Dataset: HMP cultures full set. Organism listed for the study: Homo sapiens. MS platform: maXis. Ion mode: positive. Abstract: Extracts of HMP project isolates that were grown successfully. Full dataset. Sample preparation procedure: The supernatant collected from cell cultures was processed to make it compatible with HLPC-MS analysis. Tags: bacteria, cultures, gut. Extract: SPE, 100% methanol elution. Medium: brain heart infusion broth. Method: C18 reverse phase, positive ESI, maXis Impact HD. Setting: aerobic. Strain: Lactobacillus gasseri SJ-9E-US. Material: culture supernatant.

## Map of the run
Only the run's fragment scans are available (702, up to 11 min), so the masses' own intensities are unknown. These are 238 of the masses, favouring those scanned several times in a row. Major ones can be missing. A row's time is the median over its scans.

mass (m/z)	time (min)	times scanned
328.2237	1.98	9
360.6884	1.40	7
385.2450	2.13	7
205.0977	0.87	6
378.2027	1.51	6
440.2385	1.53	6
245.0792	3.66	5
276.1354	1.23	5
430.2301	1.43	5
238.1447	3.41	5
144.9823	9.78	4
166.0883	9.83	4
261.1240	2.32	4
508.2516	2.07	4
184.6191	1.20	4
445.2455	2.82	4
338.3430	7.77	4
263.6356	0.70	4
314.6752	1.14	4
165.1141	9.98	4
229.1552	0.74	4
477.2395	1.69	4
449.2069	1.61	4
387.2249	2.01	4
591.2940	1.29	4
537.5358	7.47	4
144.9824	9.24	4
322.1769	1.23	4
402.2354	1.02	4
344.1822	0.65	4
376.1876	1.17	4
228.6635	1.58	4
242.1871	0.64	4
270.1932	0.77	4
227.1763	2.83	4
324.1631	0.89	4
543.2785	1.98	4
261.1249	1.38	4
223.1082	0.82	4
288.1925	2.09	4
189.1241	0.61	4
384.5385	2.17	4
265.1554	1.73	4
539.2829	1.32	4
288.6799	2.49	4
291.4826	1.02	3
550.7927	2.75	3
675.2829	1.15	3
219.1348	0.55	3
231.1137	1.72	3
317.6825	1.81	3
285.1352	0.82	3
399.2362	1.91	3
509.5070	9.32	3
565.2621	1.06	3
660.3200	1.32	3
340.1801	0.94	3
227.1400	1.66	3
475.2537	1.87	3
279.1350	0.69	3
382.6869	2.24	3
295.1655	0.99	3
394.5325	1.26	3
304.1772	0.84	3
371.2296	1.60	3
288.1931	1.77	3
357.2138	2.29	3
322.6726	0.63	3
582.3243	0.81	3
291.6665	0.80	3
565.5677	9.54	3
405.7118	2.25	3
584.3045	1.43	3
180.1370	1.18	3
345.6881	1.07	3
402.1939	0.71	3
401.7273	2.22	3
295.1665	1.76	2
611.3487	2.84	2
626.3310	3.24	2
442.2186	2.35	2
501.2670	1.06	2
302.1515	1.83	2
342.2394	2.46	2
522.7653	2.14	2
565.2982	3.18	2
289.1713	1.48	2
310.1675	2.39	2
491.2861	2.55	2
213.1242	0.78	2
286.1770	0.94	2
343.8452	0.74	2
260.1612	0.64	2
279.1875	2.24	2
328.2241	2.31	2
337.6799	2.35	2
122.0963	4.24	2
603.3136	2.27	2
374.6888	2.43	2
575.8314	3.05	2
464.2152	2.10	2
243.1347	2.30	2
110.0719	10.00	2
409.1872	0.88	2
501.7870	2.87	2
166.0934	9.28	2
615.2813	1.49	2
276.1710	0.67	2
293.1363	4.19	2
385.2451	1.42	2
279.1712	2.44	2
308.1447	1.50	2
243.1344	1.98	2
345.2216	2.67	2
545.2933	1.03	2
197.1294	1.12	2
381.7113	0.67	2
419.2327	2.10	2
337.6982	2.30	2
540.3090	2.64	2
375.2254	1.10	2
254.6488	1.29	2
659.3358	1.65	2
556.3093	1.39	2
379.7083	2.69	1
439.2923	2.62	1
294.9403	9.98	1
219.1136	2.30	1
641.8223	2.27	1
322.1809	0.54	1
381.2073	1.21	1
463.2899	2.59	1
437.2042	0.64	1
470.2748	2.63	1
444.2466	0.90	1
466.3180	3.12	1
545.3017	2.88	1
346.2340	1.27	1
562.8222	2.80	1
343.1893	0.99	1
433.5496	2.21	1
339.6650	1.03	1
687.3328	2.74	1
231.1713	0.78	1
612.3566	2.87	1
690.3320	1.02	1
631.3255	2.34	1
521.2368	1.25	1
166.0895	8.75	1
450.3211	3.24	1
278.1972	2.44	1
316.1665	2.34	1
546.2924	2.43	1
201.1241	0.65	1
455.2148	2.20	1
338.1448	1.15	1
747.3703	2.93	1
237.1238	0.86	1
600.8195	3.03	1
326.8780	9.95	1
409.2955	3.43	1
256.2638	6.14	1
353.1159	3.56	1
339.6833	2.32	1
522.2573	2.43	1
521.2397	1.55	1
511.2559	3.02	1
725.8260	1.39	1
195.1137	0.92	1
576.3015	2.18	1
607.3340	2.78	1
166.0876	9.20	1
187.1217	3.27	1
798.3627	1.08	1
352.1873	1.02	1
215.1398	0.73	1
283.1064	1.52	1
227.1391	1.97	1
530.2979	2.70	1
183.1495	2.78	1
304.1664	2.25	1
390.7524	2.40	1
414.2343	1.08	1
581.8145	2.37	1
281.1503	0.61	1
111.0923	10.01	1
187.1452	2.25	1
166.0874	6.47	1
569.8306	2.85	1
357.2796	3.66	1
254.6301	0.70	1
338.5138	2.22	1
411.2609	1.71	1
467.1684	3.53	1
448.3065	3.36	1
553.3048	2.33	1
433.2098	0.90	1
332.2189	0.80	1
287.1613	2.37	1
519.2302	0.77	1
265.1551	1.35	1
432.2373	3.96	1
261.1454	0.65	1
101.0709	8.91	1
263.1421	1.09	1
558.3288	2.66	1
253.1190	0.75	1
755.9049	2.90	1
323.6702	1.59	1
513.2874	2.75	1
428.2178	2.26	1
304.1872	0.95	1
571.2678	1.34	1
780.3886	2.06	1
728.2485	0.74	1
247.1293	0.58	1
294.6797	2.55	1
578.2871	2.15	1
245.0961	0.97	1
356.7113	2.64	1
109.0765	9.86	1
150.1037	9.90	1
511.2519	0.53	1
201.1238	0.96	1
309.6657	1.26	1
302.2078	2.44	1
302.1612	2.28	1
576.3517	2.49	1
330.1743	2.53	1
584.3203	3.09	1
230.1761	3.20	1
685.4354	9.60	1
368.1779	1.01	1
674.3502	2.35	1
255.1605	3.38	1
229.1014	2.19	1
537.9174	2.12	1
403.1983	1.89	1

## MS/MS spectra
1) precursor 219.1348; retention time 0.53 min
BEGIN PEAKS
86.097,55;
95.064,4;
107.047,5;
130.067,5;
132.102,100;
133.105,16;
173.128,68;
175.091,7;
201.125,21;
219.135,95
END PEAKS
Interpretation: [M+H]+ of C9H18N2O4. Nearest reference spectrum Serylleucine, CC(C)CC(NC(=O)C(N)CO)C(=O)O; the fit is partial, so an isomer is as likely. Belongs to Carboxylic acids and derivatives.

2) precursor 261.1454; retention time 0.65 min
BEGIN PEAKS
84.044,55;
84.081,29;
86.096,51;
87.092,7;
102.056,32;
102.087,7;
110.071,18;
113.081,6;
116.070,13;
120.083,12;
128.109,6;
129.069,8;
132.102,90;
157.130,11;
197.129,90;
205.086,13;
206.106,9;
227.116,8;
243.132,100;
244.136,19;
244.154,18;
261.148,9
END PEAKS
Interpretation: Tentatively Glu-Leu, CC(C)CC(NC(=O)C(N)CCC(=O)O)C(=O)O or a related isomer (C11H20N2O5, [M+H]+). Likely class: Carboxylic acids and derivatives.

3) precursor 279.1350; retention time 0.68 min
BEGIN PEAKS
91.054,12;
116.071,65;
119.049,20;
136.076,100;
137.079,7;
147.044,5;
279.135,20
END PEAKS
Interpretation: C14H18N2O4, seen as [M+H]+. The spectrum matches tyrosyl-proline, NC(Cc1ccc(O)cc1)C(=O)N1CCCC1C(=O)O (MSI level 2). Isomers are not excluded. (Organic acids and derivatives > Carboxylic acids and derivatives)

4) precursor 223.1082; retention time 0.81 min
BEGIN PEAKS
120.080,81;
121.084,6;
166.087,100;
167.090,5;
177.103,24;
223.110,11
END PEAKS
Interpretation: Fragments: 177.103 C10H13N2O+, 166.087 C9H12NO2+. C11H14N2O3, seen as [M+H]+. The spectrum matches Glycyl-L-phenylalanine, NCC(=O)NC(Cc1ccccc1)C(=O)O (MSI level 2). Compound class: Organic acids and derivatives > Carboxylic acids and derivatives.

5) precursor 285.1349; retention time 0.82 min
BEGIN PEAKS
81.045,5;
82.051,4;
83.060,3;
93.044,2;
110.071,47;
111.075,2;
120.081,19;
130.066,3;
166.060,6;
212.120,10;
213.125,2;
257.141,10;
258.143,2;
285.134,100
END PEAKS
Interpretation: Peaks explained: 257.141 C14H17N4O+, 110.071 C5H8N3+, 83.060 C4H7N2+, 81.045 C4H5N2+. Tentatively CYCLO(-HIS-PHE), O=C1NC(Cc2cnc[nH]2)C(=O)NC1Cc1ccccc1 or a related isomer (C15H16N4O2, [M+H]+). Likely class: Carboxylic acids and derivatives.

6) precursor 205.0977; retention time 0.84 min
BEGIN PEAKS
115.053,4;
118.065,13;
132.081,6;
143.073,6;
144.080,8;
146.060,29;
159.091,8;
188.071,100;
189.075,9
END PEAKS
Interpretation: [M+H]+, C11H12N2O2, NC(Cc1c[nH]c2ccccc12)C(=O)O, Tryptophan [level 2] Could also be O=C(O)CNCc1c[nH]c2ccccc12. Class: Organoheterocyclic compounds / Indoles and derivatives.

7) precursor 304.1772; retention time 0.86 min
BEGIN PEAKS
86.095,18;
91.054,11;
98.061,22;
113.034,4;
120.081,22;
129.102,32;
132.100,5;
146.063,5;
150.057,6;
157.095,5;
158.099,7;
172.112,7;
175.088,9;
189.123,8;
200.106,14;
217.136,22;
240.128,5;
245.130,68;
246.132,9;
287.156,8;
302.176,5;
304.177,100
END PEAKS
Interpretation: Peaks explained: 245.130 C14H17N2O2+, 200.106 C13H14NO+, 129.102 C6H13N2O+, 98.061 C5H8NO+. Likely N=C(N)NCCCC1NC(=O)C(Cc2ccccc2)NC1=O or a close isomer (C15H21N5O2, [M+H]+). Likely class: Carboxylic acids and derivatives.

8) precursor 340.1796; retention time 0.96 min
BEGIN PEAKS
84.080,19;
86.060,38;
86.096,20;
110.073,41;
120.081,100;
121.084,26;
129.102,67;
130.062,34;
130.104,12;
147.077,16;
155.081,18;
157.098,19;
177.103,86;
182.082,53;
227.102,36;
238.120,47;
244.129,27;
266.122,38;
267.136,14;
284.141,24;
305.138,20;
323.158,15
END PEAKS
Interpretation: Tentatively Alogliptin, Cn1c(=O)cc(N2CCCC(N)C2)n(Cc2ccccc2C#N)c1=O or a related isomer (C18H21N5O2, [M+H]+). A better scan would help confirm this.
Structure candidates for C18H21N5O2 [M+H]+, most likely first:
  Alogliptin, Cn1c(=O)cc(N2CCCC(N)C2)n(Cc2ccccc2C#N)c1=O: 0.36
  not listed: 0.64

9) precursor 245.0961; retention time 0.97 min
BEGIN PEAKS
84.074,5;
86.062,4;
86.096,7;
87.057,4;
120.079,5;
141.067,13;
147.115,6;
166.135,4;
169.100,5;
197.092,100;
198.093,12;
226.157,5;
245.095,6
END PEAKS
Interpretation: Fragment formulas: 197.092 C9H13N2O3+, 141.067 C6H9N2O2+, 86.096 C5H12N+. Tentatively CSCCC1NC(=O)C2CC(O)CN2C1=O or a related isomer (C10H16N2O3S, [M+H]+). Likely class: Carboxylic acids and derivatives.

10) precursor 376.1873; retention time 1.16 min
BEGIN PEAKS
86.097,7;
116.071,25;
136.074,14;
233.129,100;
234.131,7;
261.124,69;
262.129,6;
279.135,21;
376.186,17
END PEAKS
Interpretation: Fragment formulas: 261.124 C14H17N2O3+, 233.129 C13H17N2O2+. Likely Pro-Tyr-Pro, O=C(NC(Cc1ccc(O)cc1)C(=O)N1CCCC1C(=O)O)C1CCCN1 or a close isomer (C19H25N3O5, [M+H]+).

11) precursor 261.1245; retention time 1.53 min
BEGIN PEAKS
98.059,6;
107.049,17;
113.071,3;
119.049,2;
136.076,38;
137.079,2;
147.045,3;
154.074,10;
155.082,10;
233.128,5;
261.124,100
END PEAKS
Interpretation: [M+H]+ of cyclo(tyrosyl-prolyl) (C14H16N2O3); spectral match. O=C1C(Cc2ccc(O)cc2)N=C(O)C2CCCN12. Compound class: Organic acids and derivatives / Carboxylic acids and derivatives.

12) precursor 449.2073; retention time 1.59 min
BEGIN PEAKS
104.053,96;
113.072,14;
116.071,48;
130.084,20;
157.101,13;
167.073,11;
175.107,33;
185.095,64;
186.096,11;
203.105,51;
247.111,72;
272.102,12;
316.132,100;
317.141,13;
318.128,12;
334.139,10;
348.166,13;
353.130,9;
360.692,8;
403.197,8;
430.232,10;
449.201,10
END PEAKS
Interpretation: Likely CSCCC(NC(=O)C(NC(=O)C(N)C(C)O)C(C)O)C(=O)N1CCCC1C(=O)O or a close isomer (C18H32N4O7S, [M+H]+). Likely class: Carboxylic acids and derivatives.

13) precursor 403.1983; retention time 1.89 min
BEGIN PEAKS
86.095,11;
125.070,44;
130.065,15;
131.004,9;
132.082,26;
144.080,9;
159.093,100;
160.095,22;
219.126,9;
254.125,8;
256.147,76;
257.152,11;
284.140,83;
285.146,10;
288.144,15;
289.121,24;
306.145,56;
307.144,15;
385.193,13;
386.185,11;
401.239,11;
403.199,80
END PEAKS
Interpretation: Tentatively CC(O)C(NC(=O)C(Cc1c[nH]c2ccccc12)NC(=O)C1CCCN1)C(=O)O or a related isomer (C20H26N4O5, [M+H]+). Likely class: Carboxylic acids and derivatives.

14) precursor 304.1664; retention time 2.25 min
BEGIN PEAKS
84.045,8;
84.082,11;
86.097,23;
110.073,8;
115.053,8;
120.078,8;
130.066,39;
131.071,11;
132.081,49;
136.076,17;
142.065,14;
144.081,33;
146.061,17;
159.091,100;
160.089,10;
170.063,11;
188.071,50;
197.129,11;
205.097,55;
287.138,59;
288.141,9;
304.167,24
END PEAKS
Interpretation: Tentatively tryptophylvaline, CC(C)C(NC(=O)C(N)Cc1c[nH]c2ccccc12)C(=O)O or a related isomer (C16H21N3O3, [M+H]+). Likely class: Carboxylic acids and derivatives.

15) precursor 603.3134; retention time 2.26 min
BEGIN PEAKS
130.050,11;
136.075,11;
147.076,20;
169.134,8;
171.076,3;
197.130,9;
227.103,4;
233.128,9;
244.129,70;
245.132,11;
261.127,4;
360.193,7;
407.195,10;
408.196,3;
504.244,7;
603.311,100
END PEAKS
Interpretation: Peaks explained: 244.129 C10H18N3O4+, 147.076 C5H11N2O3+. Likely CC(C)C(N)C(=O)N1CCCC1C(=O)NC(Cc1ccc(O)cc1)C(=O)N1CCCC1C(=O)NC(CCC(N)=O)C(=O)O or a close isomer (C29H42N6O8, [M+H]+). Likely class: Polypeptides.

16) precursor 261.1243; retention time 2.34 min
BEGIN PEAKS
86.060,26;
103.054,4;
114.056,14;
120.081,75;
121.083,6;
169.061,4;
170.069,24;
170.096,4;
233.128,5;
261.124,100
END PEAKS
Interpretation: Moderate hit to cyclo(Phe-4-Hyp), O=C1NC(Cc2ccccc2)C(=O)N2CC(O)CC12; C14H16N2O3 as [M+H]+. The formula is firmer than the structure. (Organic acids and derivatives > Carboxylic acids and derivatives)

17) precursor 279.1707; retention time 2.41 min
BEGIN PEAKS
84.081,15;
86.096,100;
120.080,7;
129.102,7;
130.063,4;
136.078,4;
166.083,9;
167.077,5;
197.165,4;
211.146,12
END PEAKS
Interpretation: Tentatively H-Leu-Phe-OH, CC(C)CC(N)C(=O)NC(Cc1ccccc1)C(=O)O or a related isomer (C15H22N2O3, [M+H]+). Likely class: Carboxylic acids and derivatives.
Structure candidates for C15H22N2O3 [M+H]+, most likely first:
  H-Leu-Phe-OH, CC(C)CC(N)C(=O)NC(Cc1ccccc1)C(=O)O: 0.08
  H-Ile-Phe, CCC(C)C(N)C(=O)NC(Cc1ccccc1)C(=O)O: 0.07
  not listed: 0.85

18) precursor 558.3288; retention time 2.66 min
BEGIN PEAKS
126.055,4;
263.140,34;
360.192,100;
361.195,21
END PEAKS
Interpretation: Likely CC(C)C(N)C(=O)NC(C(=O)N1CCCC1C(=O)N1CCCC1C(=O)NC(Cc1ccccc1)C(=O)O)C(C)C or a close isomer (C29H43N5O6, [M+H]+). Likely class: Polypeptides.

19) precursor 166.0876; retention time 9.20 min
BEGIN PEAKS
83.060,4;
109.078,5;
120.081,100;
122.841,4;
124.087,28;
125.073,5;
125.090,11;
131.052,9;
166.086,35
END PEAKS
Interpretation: [M+H]+ of C9H11NO2, probably Phenylalanine, NC(Cc1ccccc1)C(=O)O. Likely class: Carboxylic acids and derivatives.
Structure candidates for C9H11NO2 [M+H]+, most likely first:
  Phenylalanine, NC(Cc1ccccc1)C(=O)O: 0.88
  not listed: 0.12

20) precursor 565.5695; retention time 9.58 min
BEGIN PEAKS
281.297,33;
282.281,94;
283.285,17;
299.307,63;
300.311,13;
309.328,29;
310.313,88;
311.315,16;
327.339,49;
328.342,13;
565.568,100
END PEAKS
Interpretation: Assigned product ions: 327.339 C20H43N2O+, 310.313 C20H40NO+, 299.307 C18H39N2O+, 282.281 C18H36NO+. Likely N-[2-(hexadecanoylamino)ethyl]octadecanamide, CCCCCCCCCCCCCCCCCC(=O)NCCNC(=O)CCCCCCCCCCCCCCC or a close isomer (C36H72N2O2, [M+H]+). Likely class: Fatty Acyls.

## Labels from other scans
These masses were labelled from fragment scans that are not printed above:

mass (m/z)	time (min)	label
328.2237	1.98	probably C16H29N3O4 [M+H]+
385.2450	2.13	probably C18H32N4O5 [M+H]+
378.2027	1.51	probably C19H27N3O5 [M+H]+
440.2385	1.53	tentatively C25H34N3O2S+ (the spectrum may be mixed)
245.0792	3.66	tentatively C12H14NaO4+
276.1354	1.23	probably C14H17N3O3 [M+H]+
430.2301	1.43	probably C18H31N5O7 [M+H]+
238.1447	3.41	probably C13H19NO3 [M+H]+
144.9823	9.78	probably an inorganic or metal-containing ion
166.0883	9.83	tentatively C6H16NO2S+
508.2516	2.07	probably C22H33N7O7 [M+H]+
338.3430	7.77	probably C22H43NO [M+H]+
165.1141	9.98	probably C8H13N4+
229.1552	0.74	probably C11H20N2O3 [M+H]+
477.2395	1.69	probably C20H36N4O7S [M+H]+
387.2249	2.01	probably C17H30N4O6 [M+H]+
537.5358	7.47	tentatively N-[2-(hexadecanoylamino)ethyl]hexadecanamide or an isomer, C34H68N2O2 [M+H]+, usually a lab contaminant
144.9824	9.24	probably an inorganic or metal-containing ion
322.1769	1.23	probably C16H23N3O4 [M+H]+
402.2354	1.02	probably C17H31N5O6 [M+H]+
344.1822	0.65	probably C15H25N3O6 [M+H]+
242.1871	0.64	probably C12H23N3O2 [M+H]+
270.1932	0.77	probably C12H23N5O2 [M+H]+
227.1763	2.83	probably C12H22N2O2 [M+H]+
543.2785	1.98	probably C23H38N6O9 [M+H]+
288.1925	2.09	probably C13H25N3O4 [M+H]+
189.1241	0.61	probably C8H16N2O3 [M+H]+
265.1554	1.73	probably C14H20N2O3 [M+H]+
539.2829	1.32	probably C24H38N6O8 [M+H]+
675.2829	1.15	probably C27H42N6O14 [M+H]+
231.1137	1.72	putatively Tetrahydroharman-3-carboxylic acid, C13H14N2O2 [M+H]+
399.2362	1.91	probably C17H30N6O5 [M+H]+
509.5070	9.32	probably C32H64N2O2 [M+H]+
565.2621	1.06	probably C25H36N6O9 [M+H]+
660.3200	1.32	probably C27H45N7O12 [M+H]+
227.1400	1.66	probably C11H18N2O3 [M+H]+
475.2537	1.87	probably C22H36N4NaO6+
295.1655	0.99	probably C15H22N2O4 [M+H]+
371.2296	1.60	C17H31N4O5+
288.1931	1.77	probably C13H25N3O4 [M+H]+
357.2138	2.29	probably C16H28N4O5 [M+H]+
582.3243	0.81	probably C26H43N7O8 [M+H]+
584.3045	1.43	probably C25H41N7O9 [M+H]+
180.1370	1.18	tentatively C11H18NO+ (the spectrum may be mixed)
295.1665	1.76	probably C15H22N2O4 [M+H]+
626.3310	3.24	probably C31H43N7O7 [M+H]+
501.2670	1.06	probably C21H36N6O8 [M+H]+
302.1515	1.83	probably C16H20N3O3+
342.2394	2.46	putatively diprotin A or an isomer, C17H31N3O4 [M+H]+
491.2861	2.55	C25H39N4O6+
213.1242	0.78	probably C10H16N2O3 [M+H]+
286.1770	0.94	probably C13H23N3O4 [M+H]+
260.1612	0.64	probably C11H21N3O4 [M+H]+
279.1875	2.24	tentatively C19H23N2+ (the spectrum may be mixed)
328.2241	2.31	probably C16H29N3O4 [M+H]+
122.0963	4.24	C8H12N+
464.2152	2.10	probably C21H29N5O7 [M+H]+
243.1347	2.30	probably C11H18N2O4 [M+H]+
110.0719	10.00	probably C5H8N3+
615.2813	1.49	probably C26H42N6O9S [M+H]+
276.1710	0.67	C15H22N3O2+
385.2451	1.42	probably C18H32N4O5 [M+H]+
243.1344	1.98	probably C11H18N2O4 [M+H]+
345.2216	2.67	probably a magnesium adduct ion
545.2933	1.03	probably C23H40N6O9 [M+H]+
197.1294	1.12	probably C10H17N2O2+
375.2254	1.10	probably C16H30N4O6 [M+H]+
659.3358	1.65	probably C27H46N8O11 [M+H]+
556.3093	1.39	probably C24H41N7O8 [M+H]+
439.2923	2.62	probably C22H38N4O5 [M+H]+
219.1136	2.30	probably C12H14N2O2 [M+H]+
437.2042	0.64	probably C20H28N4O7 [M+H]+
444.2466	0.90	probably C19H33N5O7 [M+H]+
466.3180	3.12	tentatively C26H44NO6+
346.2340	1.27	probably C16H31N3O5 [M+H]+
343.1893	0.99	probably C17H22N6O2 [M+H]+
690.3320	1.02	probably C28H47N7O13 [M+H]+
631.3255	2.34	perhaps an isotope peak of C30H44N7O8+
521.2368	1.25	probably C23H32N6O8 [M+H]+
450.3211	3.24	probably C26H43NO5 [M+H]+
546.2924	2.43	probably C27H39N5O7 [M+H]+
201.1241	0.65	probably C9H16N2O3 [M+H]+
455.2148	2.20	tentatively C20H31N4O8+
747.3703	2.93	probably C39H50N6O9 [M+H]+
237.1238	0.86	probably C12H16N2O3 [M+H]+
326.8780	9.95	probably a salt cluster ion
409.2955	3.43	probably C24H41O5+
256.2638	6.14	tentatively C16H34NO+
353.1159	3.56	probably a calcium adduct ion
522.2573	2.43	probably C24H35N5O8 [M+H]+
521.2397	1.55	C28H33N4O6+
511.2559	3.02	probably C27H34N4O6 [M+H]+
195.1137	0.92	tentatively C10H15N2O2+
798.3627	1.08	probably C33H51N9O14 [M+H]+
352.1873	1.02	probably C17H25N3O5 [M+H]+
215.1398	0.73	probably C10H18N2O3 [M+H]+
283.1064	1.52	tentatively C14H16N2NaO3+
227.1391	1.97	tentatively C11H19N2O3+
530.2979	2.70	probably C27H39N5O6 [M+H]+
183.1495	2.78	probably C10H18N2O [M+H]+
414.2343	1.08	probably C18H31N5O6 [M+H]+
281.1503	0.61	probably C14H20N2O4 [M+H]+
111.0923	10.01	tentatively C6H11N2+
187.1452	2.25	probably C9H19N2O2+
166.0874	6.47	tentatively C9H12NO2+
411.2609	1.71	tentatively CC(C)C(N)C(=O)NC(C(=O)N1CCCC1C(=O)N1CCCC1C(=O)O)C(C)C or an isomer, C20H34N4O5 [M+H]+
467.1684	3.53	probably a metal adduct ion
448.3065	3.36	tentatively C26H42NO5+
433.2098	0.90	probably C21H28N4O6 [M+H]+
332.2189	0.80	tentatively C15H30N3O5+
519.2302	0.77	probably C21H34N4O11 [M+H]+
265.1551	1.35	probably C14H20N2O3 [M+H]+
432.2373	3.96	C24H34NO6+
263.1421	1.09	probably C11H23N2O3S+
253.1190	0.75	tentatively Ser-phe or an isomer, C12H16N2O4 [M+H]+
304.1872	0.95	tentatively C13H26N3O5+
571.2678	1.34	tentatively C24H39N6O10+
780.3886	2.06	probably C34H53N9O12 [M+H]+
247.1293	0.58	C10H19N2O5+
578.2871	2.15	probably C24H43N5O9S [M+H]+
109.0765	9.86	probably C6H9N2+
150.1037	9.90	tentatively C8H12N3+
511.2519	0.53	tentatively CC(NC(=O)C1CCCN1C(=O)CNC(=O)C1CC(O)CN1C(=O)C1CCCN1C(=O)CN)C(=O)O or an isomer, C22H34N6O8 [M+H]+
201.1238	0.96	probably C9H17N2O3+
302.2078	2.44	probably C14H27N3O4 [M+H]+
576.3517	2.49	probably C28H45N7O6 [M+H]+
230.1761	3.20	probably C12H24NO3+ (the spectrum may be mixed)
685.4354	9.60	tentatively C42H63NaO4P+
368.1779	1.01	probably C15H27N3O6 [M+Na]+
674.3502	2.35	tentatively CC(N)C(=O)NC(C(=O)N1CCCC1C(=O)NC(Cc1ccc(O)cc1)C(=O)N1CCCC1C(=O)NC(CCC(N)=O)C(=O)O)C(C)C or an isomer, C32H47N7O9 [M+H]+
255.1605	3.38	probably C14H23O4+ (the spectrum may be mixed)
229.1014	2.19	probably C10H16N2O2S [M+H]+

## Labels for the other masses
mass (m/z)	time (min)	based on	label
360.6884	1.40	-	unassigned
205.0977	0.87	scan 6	putatively Tryptophan or an isomer, C11H12N2O2 [M+H]+
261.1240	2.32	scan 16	tentatively cyclo(Phe-4-Hyp) or an isomer, C14H16N2O3 [M+H]+
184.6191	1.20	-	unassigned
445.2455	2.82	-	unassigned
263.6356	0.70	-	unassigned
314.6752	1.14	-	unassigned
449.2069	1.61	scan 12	likely CSCCC(NC(=O)C(NC(=O)C(N)C(C)O)C(C)O)C(=O)N1CCCC1C(=O)O or an isomer, C18H32N4O7S [M+H]+
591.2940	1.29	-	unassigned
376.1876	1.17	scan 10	likely Pro-Tyr-Pro or an isomer, C19H25N3O5 [M+H]+
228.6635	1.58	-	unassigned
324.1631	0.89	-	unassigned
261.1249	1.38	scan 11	putatively cyclo(tyrosyl-prolyl), C14H16N2O3 [M+H]+
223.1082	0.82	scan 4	putatively Glycyl-L-phenylalanine, C11H14N2O3 [M+H]+
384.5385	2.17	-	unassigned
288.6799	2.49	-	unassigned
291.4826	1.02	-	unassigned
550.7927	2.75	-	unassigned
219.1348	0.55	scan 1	tentatively Serylleucine or an isomer, C9H18N2O4 [M+H]+
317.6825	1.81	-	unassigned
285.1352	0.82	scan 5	tentatively CYCLO(-HIS-PHE) or an isomer, C15H16N4O2 [M+H]+
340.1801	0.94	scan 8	tentatively Alogliptin or an isomer, C18H21N5O2 [M+H]+
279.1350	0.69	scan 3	putatively tyrosyl-proline, C14H18N2O4 [M+H]+
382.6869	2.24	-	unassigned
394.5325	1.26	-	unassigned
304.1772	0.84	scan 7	likely N=C(N)NCCCC1NC(=O)C(Cc2ccccc2)NC1=O or an isomer, C15H21N5O2 [M+H]+
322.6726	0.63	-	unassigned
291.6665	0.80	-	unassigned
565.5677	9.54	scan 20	likely N-[2-(hexadecanoylamino)ethyl]octadecanamide or an isomer, C36H72N2O2 [M+H]+, usually a lab contaminant
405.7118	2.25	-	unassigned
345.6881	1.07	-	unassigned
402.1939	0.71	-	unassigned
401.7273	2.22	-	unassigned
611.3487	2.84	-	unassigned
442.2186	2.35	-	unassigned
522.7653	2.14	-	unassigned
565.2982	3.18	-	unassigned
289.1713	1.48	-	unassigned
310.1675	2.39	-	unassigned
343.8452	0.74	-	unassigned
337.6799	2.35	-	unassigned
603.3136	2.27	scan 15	likely CC(C)C(N)C(=O)N1CCCC1C(=O)NC(Cc1ccc(O)cc1)C(=O)N1CCCC1C(=O)NC(CCC(N)=O)C(=O)O or an isomer, C29H42N6O8 [M+H]+
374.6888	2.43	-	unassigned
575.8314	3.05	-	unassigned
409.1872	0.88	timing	probably [2M+H]+ of the molecule that gives 205.0977 (putatively Tryptophan or an isomer)
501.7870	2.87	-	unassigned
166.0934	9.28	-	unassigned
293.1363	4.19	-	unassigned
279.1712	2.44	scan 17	tentatively H-Leu-Phe-OH or an isomer, C15H22N2O3 [M+H]+
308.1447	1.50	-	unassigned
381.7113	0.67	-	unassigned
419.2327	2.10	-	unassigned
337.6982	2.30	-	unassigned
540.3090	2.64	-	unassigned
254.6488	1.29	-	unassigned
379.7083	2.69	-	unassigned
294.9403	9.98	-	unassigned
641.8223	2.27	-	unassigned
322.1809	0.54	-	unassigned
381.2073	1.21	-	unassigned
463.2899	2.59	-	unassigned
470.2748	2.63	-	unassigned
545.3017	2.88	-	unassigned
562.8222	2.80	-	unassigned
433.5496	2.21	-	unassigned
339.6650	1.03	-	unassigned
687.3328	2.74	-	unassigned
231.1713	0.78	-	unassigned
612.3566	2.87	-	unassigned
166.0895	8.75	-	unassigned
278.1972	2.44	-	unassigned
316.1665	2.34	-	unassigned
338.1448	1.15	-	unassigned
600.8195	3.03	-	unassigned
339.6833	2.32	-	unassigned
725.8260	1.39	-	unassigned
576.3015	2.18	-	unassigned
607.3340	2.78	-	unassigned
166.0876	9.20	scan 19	likely Phenylalanine, C9H11NO2 [M+H]+
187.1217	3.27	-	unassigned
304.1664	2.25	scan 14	tentatively tryptophylvaline or an isomer, C16H21N3O3 [M+H]+
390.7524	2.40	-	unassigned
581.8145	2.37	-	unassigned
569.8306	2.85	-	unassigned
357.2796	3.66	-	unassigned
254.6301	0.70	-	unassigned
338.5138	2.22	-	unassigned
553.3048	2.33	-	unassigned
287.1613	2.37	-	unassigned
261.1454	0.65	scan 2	tentatively Glu-Leu or an isomer, C11H20N2O5 [M+H]+
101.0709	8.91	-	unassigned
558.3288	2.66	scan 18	likely CC(C)C(N)C(=O)NC(C(=O)N1CCCC1C(=O)N1CCCC1C(=O)NC(Cc1ccccc1)C(=O)O)C(C)C or an isomer, C29H43N5O6 [M+H]+
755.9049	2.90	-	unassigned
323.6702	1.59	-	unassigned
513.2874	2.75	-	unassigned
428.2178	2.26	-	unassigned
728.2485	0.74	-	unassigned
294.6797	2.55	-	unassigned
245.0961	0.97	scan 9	tentatively CSCCC1NC(=O)C2CC(O)CN2C1=O or an isomer, C10H16N2O3S [M+H]+
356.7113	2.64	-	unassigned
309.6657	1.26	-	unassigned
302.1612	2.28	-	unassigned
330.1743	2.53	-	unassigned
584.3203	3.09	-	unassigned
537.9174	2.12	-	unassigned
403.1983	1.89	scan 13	tentatively CC(O)C(NC(=O)C(Cc1c[nH]c2ccccc12)NC(=O)C1CCCN1)C(=O)O or an isomer, C20H26N4O5 [M+H]+

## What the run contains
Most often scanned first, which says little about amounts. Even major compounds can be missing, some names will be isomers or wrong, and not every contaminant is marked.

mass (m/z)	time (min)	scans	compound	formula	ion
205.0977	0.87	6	putatively Tryptophan or an isomer	C11H12N2O2	[M+H]+
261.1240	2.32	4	tentatively cyclo(Phe-4-Hyp) or an isomer	C14H16N2O3	[M+H]+
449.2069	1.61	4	likely CSCCC(NC(=O)C(NC(=O)C(N)C(C)O)C(C)O)C(=O)N1CCCC1C(=O)O or an isomer	C18H32N4O7S	[M+H]+
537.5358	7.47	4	tentatively N-[2-(hexadecanoylamino)ethyl]hexadecanamide or an isomer, usually a lab contaminant	C34H68N2O2	[M+H]+
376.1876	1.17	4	likely Pro-Tyr-Pro or an isomer	C19H25N3O5	[M+H]+
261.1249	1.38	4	putatively cyclo(tyrosyl-prolyl)	C14H16N2O3	[M+H]+
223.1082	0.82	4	putatively Glycyl-L-phenylalanine	C11H14N2O3	[M+H]+
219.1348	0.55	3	tentatively Serylleucine or an isomer	C9H18N2O4	[M+H]+
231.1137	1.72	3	putatively Tetrahydroharman-3-carboxylic acid	C13H14N2O2	[M+H]+
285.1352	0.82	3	tentatively CYCLO(-HIS-PHE) or an isomer	C15H16N4O2	[M+H]+
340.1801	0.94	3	tentatively Alogliptin or an isomer	C18H21N5O2	[M+H]+
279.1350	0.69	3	putatively tyrosyl-proline	C14H18N2O4	[M+H]+
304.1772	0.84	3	likely N=C(N)NCCCC1NC(=O)C(Cc2ccccc2)NC1=O or an isomer	C15H21N5O2	[M+H]+
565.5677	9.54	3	likely N-[2-(hexadecanoylamino)ethyl]octadecanamide or an isomer, usually a lab contaminant	C36H72N2O2	[M+H]+
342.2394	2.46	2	putatively diprotin A or an isomer	C17H31N3O4	[M+H]+
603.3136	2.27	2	likely CC(C)C(N)C(=O)N1CCCC1C(=O)NC(Cc1ccc(O)cc1)C(=O)N1CCCC1C(=O)NC(CCC(N)=O)C(=O)O or an isomer	C29H42N6O8	[M+H]+
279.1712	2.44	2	tentatively H-Leu-Phe-OH or an isomer	C15H22N2O3	[M+H]+
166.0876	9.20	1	likely Phenylalanine	C9H11NO2	[M+H]+
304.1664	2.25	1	tentatively tryptophylvaline or an isomer	C16H21N3O3	[M+H]+
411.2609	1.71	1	tentatively CC(C)C(N)C(=O)NC(C(=O)N1CCCC1C(=O)N1CCCC1C(=O)O)C(C)C or an isomer	C20H34N4O5	[M+H]+
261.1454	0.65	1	tentatively Glu-Leu or an isomer	C11H20N2O5	[M+H]+
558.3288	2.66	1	likely CC(C)C(N)C(=O)NC(C(=O)N1CCCC1C(=O)N1CCCC1C(=O)NC(Cc1ccccc1)C(=O)O)C(C)C or an isomer	C29H43N5O6	[M+H]+
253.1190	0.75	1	tentatively Ser-phe or an isomer	C12H16N2O4	[M+H]+
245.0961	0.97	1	tentatively CSCCC1NC(=O)C2CC(O)CN2C1=O or an isomer	C10H16N2O3S	[M+H]+
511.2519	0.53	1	tentatively CC(NC(=O)C1CCCN1C(=O)CNC(=O)C1CC(O)CN1C(=O)C1CCCN1C(=O)CN)C(=O)O or an isomer	C22H34N6O8	[M+H]+
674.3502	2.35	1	tentatively CC(N)C(=O)NC(C(=O)N1CCCC1C(=O)NC(Cc1ccc(O)cc1)C(=O)N1CCCC1C(=O)NC(CCC(N)=O)C(=O)O)C(C)C or an isomer	C32H47N7O9	[M+H]+
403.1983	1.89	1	tentatively CC(O)C(NC(=O)C(Cc1c[nH]c2ccccc12)NC(=O)C1CCCN1)C(=O)O or an isomer	C20H26N4O5	[M+H]+